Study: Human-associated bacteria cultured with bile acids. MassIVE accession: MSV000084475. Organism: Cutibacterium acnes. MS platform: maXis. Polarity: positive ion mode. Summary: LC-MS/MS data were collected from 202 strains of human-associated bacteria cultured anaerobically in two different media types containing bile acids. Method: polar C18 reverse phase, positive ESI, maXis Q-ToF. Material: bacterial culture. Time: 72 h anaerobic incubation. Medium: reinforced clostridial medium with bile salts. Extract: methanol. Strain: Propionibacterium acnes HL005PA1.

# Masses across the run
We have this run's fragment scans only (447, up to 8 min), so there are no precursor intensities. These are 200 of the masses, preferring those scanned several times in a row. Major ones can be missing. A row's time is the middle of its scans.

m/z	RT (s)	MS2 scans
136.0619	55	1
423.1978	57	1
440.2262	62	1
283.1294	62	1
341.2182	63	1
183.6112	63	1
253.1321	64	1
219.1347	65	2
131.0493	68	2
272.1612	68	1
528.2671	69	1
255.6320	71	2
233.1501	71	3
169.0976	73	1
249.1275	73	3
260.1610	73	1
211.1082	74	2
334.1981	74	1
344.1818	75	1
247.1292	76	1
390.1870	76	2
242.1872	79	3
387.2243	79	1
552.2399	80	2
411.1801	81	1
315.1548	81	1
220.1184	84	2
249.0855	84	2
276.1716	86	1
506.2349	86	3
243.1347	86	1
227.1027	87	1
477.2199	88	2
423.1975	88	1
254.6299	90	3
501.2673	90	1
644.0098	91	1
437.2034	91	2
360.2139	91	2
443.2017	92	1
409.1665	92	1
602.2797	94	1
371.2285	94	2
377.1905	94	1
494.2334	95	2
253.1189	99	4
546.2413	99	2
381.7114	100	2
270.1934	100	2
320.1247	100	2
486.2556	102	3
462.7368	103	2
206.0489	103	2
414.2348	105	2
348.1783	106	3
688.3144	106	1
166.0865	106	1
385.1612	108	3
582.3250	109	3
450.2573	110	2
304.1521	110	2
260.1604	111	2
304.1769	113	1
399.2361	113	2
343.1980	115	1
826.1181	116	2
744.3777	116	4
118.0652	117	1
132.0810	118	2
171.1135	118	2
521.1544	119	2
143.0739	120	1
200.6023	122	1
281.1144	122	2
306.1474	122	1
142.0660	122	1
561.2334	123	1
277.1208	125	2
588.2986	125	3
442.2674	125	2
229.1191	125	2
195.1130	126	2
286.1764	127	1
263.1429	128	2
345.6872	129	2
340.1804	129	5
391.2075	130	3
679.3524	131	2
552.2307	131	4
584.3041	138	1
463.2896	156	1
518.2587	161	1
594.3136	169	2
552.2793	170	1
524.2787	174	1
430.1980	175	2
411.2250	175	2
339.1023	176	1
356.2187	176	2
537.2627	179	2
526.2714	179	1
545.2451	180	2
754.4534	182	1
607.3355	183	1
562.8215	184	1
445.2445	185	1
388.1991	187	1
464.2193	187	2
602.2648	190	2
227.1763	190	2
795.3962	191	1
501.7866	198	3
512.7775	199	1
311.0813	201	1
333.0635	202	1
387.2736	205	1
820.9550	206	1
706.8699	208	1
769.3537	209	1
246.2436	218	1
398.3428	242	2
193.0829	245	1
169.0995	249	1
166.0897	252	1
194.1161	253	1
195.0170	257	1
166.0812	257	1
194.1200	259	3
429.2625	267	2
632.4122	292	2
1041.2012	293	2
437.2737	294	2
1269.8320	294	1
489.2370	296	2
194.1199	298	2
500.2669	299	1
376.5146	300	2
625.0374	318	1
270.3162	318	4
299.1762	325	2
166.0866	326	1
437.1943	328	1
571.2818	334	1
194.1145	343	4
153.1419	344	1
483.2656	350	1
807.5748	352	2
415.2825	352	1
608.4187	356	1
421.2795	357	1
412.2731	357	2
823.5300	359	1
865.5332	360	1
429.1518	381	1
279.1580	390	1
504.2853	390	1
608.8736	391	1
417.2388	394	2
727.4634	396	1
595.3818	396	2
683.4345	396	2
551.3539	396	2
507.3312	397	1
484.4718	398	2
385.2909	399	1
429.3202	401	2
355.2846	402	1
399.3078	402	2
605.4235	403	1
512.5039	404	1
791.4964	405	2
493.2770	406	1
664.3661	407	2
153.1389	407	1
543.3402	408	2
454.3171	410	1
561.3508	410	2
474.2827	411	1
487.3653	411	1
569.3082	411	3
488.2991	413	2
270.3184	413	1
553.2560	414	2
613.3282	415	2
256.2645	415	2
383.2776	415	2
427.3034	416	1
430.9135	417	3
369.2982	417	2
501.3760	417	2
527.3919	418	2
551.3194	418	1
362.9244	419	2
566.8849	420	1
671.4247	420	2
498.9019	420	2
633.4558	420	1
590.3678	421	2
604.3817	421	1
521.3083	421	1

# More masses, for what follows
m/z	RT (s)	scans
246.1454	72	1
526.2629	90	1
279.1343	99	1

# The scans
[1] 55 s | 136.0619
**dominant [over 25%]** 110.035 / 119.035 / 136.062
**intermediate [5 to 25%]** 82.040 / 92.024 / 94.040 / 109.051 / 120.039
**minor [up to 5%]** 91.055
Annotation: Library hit: Adenine; C5H5N5; [M+H]+; Nc1ncnc2[nH]cnc12. Belongs to Imidazopyrimidines.
Annotated peaks: 136.062: C5H6N5+ (precursor); 119.035: C5H3N4+ (NH3 lost); 109.051: C4H5N4+ (HCN lost); 94.040: C4H4N3+ (CH2N2 lost); 92.024: C4H2N3+ (CH4N2 lost); 82.040: C3H4N3+ (C2H2N2 lost)

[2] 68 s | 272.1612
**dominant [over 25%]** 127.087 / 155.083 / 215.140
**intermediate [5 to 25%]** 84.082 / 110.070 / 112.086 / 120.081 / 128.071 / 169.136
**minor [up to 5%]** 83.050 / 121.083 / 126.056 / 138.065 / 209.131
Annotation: Tentatively Gly-Pro-Val, CC(C)C(NC(=O)C1CCCN1C(=O)CN)C(=O)O or a related isomer (C12H21N3O4, [M+H]+). Estimated probability 0.64.
Annotated peaks: 215.140: C10H19N2O3+ (C2H3NO lost); 138.065: C6H8N3O+ (C6H14O3 lost); 128.071: C6H10NO2+ (C6H12N2O2 lost); 127.087: C6H11N2O+ (C6H11NO3 lost); 126.056: C6H8NO2+ (C6H14N2O2 lost); 120.081: C8H10N+ (C4H12N2O4 lost); 112.086: C5H10N3+ (C7H12O4 lost); 83.050: C5H7O+ (C7H15N3O3 lost)

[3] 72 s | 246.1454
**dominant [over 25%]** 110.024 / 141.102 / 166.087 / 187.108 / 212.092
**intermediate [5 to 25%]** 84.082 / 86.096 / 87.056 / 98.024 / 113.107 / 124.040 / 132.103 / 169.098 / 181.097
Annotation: Tentatively Asn-Leu, CC(C)CC(NC(=O)C(N)CC(N)=O)C(=O)O or a related isomer (C10H19N3O4, [M+H]+). Estimated probability 0.52. Class: Carboxylic acids and derivatives.
Annotated peaks: 187.108: C8H15N2O3+ (C2H5NO lost); 181.097: C9H13N2O2+; 166.087: C9H12NO2+; 141.102: C7H13N2O+ (C3H7NO3 lost); 132.103: C6H14NO2+ (C4H6N2O2 lost); 124.040: C6H6NO2+; 113.107: C6H13N2+ (C4H7NO4 lost); 110.024: C5H4NO2+; 98.024: C4H4NO2+ (C6H16N2O2 lost); 87.056: C3H7N2O+ (C7H13NO3 lost); 86.096: C5H12N+ (C5H8N2O4 lost); 84.082: C5H10N+ (C5H10N2O4 lost)
Chance of each structure for C10H19N3O4 [M+H]+: Asn-Leu, CC(C)CC(NC(=O)C(N)CC(N)=O)C(=O)O (0.40); Asparaginyl-Isoleucine, CCC(C)C(NC(=O)C(N)CC(N)=O)C(=O)O (0.05); none of these (0.55)

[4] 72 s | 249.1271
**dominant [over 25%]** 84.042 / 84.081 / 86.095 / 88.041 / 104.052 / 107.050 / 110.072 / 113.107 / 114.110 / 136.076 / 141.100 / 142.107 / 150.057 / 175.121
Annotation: Likely formula C10H20N2O3S ([M+H]+, ion C10H21N2O3S+). Estimated probability 0.78. Class: Carboxylic acids and derivatives. This scan alone may not settle the call.
Annotated peaks: 136.076: C8H10NO+; 113.107: C6H13N2+ (C4H8O3S lost); 107.050: C7H7O+; 104.052: C4H10NS+ (C6H11NO3 lost); 86.095: C5H12N+ (C5H9NO3S lost); 84.081: C5H10N+ (C5H11NO3S lost)

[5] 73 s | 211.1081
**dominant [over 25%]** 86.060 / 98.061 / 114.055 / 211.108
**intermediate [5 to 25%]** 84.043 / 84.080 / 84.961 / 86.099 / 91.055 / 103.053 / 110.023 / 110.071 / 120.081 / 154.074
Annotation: Tentatively Cyclic-Pro-hyp, O=C1C2CC(O)CN2C(=O)C2CCCN12 or a related isomer (C10H14N2O3, [M+H]+). Estimated probability 0.62. Class: Carboxylic acids and derivatives.
Annotated peaks: 211.108: C10H15N2O3+ (precursor); 154.074: C7H10N2O2+•; 120.081: C8H10N+ (C2H5NO3 lost); 114.055: C5H8NO2+ (C5H7NO lost); 110.023: C5H4NO2+ (C5H11NO lost); 98.061: C5H8NO+ (C5H7NO2 lost); 91.055: C7H7+ (C3H8N2O3 lost); 86.060: C4H8NO+ (C6H7NO2 lost); 84.080: C5H10N+ (C5H5NO3 lost)

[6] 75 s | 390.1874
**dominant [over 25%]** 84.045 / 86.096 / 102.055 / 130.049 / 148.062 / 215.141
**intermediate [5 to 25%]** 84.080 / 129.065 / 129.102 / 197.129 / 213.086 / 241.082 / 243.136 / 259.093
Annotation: Tentatively Leu-Glu-Glu, CC(C)CC(N)C(=O)NC(CCC(=O)O)C(=O)NC(CCC(=O)O)C(=O)O or a related isomer (C16H27N3O8, [M+H]+). Estimated probability 0.52.
Annotated peaks: 259.093: C10H15N2O6+ (C6H13NO2 lost); 243.136: C14H17N3O+•; 241.082: C10H13N2O5+ (C6H15NO3 lost); 215.141: C13H17N3+•; 197.129: C10H17N2O2+ (C6H11NO6 lost); 130.049: C5H8NO3+; 129.102: C6H13N2O+; 129.065: C5H9N2O2+; 102.055: C4H8NO2+; 86.096: C5H12N+; 84.080: C5H10N+; 84.045: C4H6NO+
Chance of each structure for C16H27N3O8 [M+H]+: Leu-Glu-Glu, CC(C)CC(N)C(=O)NC(CCC(=O)O)C(=O)NC(CCC(=O)O)C(=O)O (0.40); Ile-Glu-Glu, CCC(C)C(N)C(=O)NC(CCC(=O)O)C(=O)NC(CCC(=O)O)C(=O)O (0.06); none of these (0.54)

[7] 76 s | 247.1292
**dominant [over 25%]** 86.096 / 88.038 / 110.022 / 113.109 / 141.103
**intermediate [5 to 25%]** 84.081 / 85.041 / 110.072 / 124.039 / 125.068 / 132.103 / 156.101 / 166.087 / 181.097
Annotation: Tentatively aspartylleucine, CC(C)CC(NC(=O)C(N)CC(=O)O)C(=O)O or a related isomer (C10H18N2O5, [M+H]+). Estimated probability 0.57. Class: Carboxylic acids and derivatives.
Annotated peaks: 181.097: C9H13N2O2+; 166.087: C9H12NO2+; 141.103: C7H13N2O+ (C3H6O4 lost); 124.039: C6H6NO2+; 86.096: C5H12N+ (C5H7NO5 lost); 85.041: C3H5N2O+ (C7H14O4 lost); 84.081: C5H10N+ (C5H9NO5 lost)

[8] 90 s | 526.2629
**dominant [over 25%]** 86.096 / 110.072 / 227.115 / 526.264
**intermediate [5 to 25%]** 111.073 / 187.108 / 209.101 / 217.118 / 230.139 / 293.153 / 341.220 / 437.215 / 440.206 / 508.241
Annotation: Tentatively CC(C)CC(NC(=O)CNC(=O)C(N)CCC(=O)O)C(=O)NC(Cc1cnc[nH]1)C(=O)NC(C)C(=O)O or a related isomer (C22H35N7O8, [M+H]+). Estimated probability 0.50. Class: Polypeptides.
Annotated peaks: 526.264: C22H36N7O8+ (precursor); 437.215: C19H29N6O6+ (C3H7NO2 lost); 341.220: C16H29N4O4+ (C6H7N3O4 lost); 187.108: C8H15N2O3+; 110.072: C5H8N3+; 86.096: C5H12N+
Chance of each structure for C22H35N7O8 [M+H]+: CC(C)CC(NC(=O)CNC(=O)C(N)CCC(=O)O)C(=O)NC(Cc1cnc[nH]1)C(=O)NC(C)C(=O)O (0.12); none of these (0.88)

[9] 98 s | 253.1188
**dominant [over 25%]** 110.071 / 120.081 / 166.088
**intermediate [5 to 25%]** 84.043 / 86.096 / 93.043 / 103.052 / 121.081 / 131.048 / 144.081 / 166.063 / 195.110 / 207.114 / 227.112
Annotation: Likely formula C12H16N2O4 ([M+H]+, ion C12H17N2O4+).

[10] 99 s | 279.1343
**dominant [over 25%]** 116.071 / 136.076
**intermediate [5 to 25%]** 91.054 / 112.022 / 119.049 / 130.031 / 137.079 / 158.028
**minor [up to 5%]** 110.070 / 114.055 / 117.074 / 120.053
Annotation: Level 3: C14H18N2O4 | [M+H]+ | tyrosyl-proline or isomer | NC(Cc1ccc(O)cc1)C(=O)N1CCCC1C(=O)O.
Annotated peaks: 136.076: C8H10NO+ (C6H9NO3 lost); 119.049: C8H7O+ (C6H12N2O3 lost); 116.071: C5H10NO2+ (C9H9NO2 lost); 114.055: C5H8NO2+ (C9H11NO2 lost); 91.054: C7H7+ (C7H12N2O4 lost)

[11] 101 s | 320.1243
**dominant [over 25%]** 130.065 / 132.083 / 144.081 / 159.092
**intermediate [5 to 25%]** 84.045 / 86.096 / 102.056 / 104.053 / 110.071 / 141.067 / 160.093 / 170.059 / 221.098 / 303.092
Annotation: [M+H]+ of C15H17N3O5; probably Tryptophyl-Aspartate, NC(Cc1c[nH]c2ccccc12)C(=O)NC(CC(=O)O)C(=O)O or a near isomer. Estimated probability 0.72. Class: Carboxylic acids and derivatives.
Annotated peaks: 170.059: C11H8NO+ (C4H10N2O4 lost); 159.092: C10H11N2+ (C5H7NO5 lost); 144.081: C10H10N+ (C5H8N2O5 lost); 141.067: C6H9N2O2+ (C9H9NO3 lost); 130.065: C9H8N+ (C6H10N2O5 lost); 110.071: C5H8N3+; 102.056: C4H8NO2+; 86.096: C5H12N+; 84.045: C4H6NO+

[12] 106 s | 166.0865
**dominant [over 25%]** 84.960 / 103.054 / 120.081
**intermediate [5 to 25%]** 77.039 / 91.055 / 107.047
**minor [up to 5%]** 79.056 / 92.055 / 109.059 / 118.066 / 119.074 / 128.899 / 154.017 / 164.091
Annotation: Likely Phenylalanine, NC(Cc1ccccc1)C(=O)O (C9H11NO2, [M+H]+). Estimated probability 0.87. Class: Carboxylic acids and derivatives.
Annotated peaks: 120.081: C8H10N+ phenylalanine immonium; 103.054: C8H7+ (CH5NO2 lost); 91.055: C7H7+ benzyl/tropylium; 77.039: C6H5+ phenyl
Chance of each structure for C9H11NO2 [M+H]+: Phenylalanine, NC(Cc1ccccc1)C(=O)O (0.87); none of these (0.13)

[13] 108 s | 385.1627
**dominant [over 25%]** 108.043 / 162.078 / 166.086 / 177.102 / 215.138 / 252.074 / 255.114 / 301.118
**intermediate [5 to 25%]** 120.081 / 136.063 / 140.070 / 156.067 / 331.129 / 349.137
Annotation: Likely formula C17H24N2O8 ([M+H]+, ion C17H25N2O8+). Estimated probability 0.86.
Annotated peaks: 331.129: C17H19N2O5+ (3 H2O lost); 301.118: C16H17N2O4+; 255.114: C15H15N2O2+; 252.074: C11H12N2O5+•; 215.138: C10H19N2O3+ (C7H6O5 lost); 177.102: C10H13N2O+; 166.086: C9H12NO2+; 162.078: C9H10N2O+•; 156.067: C7H10NO3+; 140.070: C7H10NO2+; 136.063: C7H8N2O+•; 120.081: C8H10N+
Chance of each structure for C17H24N2O8 [M+H]+: O=C(CNCC(=O)C(O)C(O)C(O)CO)NC(Cc1ccccc1)C(=O)O (in silico) (0.17); none of these (0.83)

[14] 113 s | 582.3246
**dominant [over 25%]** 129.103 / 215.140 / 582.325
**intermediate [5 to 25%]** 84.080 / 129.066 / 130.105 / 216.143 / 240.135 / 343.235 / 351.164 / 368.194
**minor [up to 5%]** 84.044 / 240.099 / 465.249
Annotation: Likely formula C26H43N7O8 ([M+H]+, ion C26H44N7O8+). Estimated probability 0.98. Class: Polypeptides.
Annotated peaks: 582.325: C26H44N7O8+ (precursor); 368.194: C16H26N5O5+; 343.235: C16H31N4O4+; 240.135: C11H18N3O3+; 215.140: C10H19N2O3+; 129.103: C6H13N2O+; 129.066: C5H9N2O2+; 84.080: C5H10N+; 84.044: C4H6NO+

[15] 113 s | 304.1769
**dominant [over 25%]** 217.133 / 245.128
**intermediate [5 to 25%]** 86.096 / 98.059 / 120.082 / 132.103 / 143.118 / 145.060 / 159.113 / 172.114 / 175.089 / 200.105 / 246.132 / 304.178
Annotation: [M+H]+ of C15H21N5O2; probably N=C(N)NCCCC1NC(=O)C(Cc2ccccc2)NC1=O or a near isomer. Estimated probability 0.73. Class: Carboxylic acids and derivatives.
Annotated peaks: 304.178: C15H22N5O2+ (precursor); 245.128: C14H17N2O2+ (CH5N3 lost); 217.133: C13H17N2O+ (C2H5N3O lost); 159.113: C7H15N2O2+ (C8H7N3 lost); 143.118: C7H15N2O+ (C8H7N3O lost); 120.082: C8H10N+ (C7H12N4O2 lost); 98.059: C5H8NO+; 86.096: C5H12N+

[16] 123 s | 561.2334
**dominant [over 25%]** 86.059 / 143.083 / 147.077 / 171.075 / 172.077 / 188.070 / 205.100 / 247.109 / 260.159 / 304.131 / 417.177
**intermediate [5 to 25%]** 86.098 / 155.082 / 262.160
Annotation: Tentatively phosphoramidon, CC(C)CC(NP(=O)(O)OC1OC(C)C(O)C(O)C1O)C(=O)NC(Cc1c[nH]c2ccccc12)C(=O)O or a related isomer (C23H34N3O10P, [M+NH4]+). This scan alone may not settle the call. Estimated probability 0.51.
Annotated peaks: 304.131: C13H23NO5P+; 262.160: C19H20N+; 260.159: C11H22N3O4+; 205.100: C9H18O3P+; 188.070: C11H10NO2+; 155.082: C7H11N2O2+; 147.077: C5H11N2O3+

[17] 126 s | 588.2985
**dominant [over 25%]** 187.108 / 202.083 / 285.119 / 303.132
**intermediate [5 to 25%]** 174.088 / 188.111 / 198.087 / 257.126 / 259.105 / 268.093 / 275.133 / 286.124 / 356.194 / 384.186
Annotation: Likely formula C24H41N7O10 ([M+H]+, ion C24H42N7O10+). Estimated probability 0.96. Class: Carboxylic acids and derivatives.
Annotated peaks: 259.105: C9H15N4O5+; 198.087: C8H12N3O3+; 187.108: C8H15N2O3+; 174.088: C6H12N3O3+

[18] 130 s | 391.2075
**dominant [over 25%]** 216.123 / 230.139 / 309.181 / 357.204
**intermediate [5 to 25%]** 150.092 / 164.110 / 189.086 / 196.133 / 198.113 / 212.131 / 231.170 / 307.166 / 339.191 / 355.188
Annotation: Likely formula C17H30N2O8 ([M+H]+, ion C17H31N2O8+). Estimated probability 0.82. Class: Carboxylic acids and derivatives. This scan alone may not settle the call.
Annotated peaks: 355.188: C17H27N2O6+ (2 H2O lost); 309.181: C16H25N2O4+; 307.166: C16H23N2O4+; 231.170: C11H23N2O3+ (C6H8O5 lost); 230.139: C11H20NO4+ (C6H11NO4 lost); 216.123: C10H18NO4+ (C7H13NO4 lost); 198.113: C10H16NO3+ (C7H15NO5 lost); 196.133: C11H18NO2+ (C6H13NO6 lost); 189.086: C7H13N2O4+; 150.092: C9H12NO+
Chance of each structure for C17H30N2O8 [M+H]+: CC(C)CC(NCC(=O)C(O)C(O)C(O)CO)C(=O)N1CCCC1C(=O)O (in silico) (0.14); none of these (0.86)

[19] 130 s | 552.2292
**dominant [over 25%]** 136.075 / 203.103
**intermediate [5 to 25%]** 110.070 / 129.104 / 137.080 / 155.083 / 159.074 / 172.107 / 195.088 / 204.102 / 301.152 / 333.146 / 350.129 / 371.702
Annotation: Likely formula C24H33N5O10 ([M+H]+, ion C24H34N5O10+). Estimated probability 0.92. Class: Polypeptides. This scan alone may not settle the call.
Annotated peaks: 350.129: C11H20N5O8+; 333.146: C17H21N2O5+; 204.102: C12H14NO2+; 203.103: C8H15N2O4+; 195.088: C8H11N4O2+; 136.075: C8H10NO+; 110.070: C5H8N3+
Chance of each structure for C24H33N5O10 [M+H]+: CC(NC(=O)C(N)CC(=O)O)C(=O)NC(Cc1ccc(O)cc1)C(=O)N1CCCC1C(=O)NC(CO)C(=O)O (0.49); none of these (0.51)

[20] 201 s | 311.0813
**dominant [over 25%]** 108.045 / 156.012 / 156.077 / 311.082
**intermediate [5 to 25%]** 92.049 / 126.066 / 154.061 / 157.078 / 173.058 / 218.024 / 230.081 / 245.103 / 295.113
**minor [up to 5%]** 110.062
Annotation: Likely Sulfadimethoxine, COc1cc(NS(=O)(=O)c2ccc(N)cc2)nc(OC)n1 (C12H14N4O4S, [M+H]+). Estimated probability 0.77.
Annotated peaks: 311.082: C12H15N4O4S+ (precursor); 245.103: C12H13N4O2+ (H2O2S lost); 218.024: C6H8N3O4S+ (*S(=O)(=O)Nc1cc(OC)nc(OC)n1); 156.077: C6H10N3O2+ (*Nc1cc(OC)nc(OC)n1); 156.012: C6H6NO2S+ (*S(=O)(=O)c1ccc(N)cc1); 154.061: C6H8N3O2+ (*Nc1cc(OC)nc(OC)n1); 126.066: C5H8N3O+ (C7H7NO3S lost); 108.045: C6H6NO+; 92.049: C6H6N+ (*c1ccc(N)cc1)
Chance of each structure for C12H14N4O4S [M+H]+: Sulfadimethoxine, COc1cc(NS(=O)(=O)c2ccc(N)cc2)nc(OC)n1 (0.77); sulphamoprine, COc1cc(OC)nc(NS(=O)(=O)c2ccc(N)cc2)n1 (0.09); Sulfadoxine, COc1ncnc(NS(=O)(=O)c2ccc(N)cc2)c1OC (0.05); none of these (0.09)

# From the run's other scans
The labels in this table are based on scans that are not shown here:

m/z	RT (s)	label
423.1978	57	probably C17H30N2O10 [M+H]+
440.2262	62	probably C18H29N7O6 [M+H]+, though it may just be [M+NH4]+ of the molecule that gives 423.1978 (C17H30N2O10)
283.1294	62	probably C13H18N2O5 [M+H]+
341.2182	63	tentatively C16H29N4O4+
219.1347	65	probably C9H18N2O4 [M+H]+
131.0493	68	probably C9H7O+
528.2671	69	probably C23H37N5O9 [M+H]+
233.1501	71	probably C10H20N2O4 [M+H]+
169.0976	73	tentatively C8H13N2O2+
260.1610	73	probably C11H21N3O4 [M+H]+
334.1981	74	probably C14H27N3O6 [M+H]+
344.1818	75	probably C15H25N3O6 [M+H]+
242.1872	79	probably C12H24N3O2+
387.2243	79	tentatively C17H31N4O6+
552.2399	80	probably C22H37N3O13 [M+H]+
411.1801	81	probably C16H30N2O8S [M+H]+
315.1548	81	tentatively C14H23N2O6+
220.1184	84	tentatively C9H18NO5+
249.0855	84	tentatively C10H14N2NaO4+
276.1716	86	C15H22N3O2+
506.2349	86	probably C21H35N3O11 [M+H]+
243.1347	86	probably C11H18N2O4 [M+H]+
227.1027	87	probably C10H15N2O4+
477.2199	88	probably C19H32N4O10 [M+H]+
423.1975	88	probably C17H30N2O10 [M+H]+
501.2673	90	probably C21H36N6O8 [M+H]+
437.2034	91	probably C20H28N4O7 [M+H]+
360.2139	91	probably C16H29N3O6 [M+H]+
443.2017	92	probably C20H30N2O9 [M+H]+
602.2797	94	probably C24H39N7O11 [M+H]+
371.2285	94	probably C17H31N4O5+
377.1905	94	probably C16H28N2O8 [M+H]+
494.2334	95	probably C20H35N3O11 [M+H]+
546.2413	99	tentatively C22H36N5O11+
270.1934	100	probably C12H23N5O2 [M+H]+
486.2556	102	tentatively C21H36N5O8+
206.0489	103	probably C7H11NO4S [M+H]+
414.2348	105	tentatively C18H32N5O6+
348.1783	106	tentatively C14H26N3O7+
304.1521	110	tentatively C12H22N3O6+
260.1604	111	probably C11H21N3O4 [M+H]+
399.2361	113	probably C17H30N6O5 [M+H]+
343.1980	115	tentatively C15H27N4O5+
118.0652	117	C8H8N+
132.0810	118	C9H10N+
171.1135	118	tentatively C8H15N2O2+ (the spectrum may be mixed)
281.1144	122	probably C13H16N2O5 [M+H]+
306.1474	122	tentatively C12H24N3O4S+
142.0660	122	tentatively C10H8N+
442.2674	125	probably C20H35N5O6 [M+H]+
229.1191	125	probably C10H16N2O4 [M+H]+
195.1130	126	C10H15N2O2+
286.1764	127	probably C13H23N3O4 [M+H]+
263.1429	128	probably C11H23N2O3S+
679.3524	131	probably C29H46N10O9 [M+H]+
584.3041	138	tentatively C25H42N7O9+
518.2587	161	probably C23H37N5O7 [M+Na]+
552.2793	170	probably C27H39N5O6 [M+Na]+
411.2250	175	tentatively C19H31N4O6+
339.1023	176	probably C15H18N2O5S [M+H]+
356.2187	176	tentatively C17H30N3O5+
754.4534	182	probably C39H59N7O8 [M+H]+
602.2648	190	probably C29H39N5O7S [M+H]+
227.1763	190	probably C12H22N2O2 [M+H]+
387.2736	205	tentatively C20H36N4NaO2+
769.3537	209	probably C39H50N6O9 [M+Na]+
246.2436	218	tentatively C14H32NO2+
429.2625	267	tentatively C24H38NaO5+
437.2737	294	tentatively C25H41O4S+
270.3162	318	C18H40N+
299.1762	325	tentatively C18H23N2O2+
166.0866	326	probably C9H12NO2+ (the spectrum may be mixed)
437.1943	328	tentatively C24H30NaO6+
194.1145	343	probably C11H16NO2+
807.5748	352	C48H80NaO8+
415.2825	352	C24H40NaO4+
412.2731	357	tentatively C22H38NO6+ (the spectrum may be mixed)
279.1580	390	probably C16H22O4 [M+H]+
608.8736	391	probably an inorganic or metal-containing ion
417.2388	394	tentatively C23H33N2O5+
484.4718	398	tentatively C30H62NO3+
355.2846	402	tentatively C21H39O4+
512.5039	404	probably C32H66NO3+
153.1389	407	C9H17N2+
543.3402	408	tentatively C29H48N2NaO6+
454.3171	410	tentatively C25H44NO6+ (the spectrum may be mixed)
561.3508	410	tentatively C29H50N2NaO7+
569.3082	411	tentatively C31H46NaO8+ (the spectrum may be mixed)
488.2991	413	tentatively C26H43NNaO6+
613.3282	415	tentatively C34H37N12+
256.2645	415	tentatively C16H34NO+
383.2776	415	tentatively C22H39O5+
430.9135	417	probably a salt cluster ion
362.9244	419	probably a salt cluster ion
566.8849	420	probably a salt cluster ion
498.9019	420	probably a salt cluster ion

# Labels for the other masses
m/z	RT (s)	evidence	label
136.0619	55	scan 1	putatively Adenine, C5H5N5 [M+H]+
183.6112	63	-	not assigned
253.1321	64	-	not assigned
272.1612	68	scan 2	tentatively Gly-Pro-Val or an isomer, C12H21N3O4 [M+H]+
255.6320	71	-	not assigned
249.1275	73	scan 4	probably C10H20N2O3S [M+H]+
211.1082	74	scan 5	tentatively Cyclic-Pro-hyp or an isomer, C10H14N2O3 [M+H]+
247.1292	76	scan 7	tentatively aspartylleucine or an isomer, C10H18N2O5 [M+H]+
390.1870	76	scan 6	tentatively Leu-Glu-Glu or an isomer, C16H27N3O8 [M+H]+
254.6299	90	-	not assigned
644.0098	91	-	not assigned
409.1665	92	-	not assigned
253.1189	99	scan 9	probably C12H16N2O4 [M+H]+
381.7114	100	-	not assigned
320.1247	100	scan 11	likely Tryptophyl-Aspartate or an isomer, C15H17N3O5 [M+H]+
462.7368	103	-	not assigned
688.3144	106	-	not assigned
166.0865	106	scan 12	likely Phenylalanine, C9H11NO2 [M+H]+
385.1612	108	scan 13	probably C17H24N2O8 [M+H]+
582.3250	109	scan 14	probably C26H43N7O8 [M+H]+
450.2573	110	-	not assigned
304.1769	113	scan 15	likely N=C(N)NCCCC1NC(=O)C(Cc2ccccc2)NC1=O or an isomer, C15H21N5O2 [M+H]+
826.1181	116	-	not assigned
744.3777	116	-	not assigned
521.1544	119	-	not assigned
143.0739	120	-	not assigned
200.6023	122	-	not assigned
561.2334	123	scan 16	tentatively phosphoramidon or an isomer, C23H34N3O10P [M+NH4]+
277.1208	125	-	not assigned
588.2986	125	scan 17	probably C24H41N7O10 [M+H]+
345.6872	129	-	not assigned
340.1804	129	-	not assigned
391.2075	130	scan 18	probably C17H30N2O8 [M+H]+
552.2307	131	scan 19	probably C24H33N5O10 [M+H]+
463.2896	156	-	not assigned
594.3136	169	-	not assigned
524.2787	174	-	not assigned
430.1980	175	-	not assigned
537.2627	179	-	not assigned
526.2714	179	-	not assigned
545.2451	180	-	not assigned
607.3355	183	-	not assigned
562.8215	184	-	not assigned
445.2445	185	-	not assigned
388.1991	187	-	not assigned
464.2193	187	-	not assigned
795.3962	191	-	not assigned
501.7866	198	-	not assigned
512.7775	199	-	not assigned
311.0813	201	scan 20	likely Sulfadimethoxine, C12H14N4O4S [M+H]+, often an added standard
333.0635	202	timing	probably [M+Na]+ of the molecule that gives 311.0813 (likely Sulfadimethoxine), often an added standard
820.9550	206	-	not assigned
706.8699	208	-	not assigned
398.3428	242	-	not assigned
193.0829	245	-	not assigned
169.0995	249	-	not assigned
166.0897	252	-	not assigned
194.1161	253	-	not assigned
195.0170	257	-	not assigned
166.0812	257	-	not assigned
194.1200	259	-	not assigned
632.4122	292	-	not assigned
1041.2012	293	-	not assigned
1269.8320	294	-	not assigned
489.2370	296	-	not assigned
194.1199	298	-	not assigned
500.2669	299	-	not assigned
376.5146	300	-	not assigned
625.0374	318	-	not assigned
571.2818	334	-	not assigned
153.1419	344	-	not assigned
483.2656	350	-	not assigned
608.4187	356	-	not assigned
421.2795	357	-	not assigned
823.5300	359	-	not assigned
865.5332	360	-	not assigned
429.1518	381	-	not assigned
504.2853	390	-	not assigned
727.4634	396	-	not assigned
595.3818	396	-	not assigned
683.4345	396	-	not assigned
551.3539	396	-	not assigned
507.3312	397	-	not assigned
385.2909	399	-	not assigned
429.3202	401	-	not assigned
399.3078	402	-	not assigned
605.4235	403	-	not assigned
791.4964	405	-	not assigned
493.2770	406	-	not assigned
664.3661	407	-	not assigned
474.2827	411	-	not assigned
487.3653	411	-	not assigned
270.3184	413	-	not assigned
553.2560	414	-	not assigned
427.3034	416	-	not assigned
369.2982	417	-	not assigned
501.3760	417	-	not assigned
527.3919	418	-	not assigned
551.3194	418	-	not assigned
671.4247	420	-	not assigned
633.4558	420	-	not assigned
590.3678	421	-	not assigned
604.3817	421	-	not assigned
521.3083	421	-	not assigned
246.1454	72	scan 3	tentatively Asn-Leu or an isomer, C10H19N3O4 [M+H]+
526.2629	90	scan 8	tentatively CC(C)CC(NC(=O)CNC(=O)C(N)CCC(=O)O)C(=O)NC(Cc1cnc[nH]1)C(=O)NC(C)C(=O)O or an isomer, C22H35N7O8 [M+H]+
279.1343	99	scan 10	tentatively tyrosyl-proline or an isomer, C14H18N2O4 [M+H]+

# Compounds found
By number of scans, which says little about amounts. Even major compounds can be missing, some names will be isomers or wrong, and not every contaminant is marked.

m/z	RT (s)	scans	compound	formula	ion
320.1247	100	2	likely Tryptophyl-Aspartate or an isomer	C15H17N3O5	[M+H]+
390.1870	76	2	tentatively Leu-Glu-Glu or an isomer	C16H27N3O8	[M+H]+
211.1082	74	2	tentatively Cyclic-Pro-hyp or an isomer	C10H14N2O3	[M+H]+
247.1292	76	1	tentatively aspartylleucine or an isomer	C10H18N2O5	[M+H]+
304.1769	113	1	likely N=C(N)NCCCC1NC(=O)C(Cc2ccccc2)NC1=O or an isomer	C15H21N5O2	[M+H]+
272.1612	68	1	tentatively Gly-Pro-Val or an isomer	C12H21N3O4	[M+H]+
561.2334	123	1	tentatively phosphoramidon or an isomer	C23H34N3O10P	[M+NH4]+
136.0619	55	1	putatively Adenine	C5H5N5	[M+H]+
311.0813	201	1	likely Sulfadimethoxine, often an added standard	C12H14N4O4S	[M+H]+
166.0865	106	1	likely Phenylalanine	C9H11NO2	[M+H]+
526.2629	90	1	tentatively CC(C)CC(NC(=O)CNC(=O)C(N)CCC(=O)O)C(=O)NC(Cc1cnc[nH]1)C(=O)NC(C)C(=O)O or an isomer	C22H35N7O8	[M+H]+
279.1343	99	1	tentatively tyrosyl-proline or an isomer	C14H18N2O4	[M+H]+
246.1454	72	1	tentatively Asn-Leu or an isomer	C10H19N3O4	[M+H]+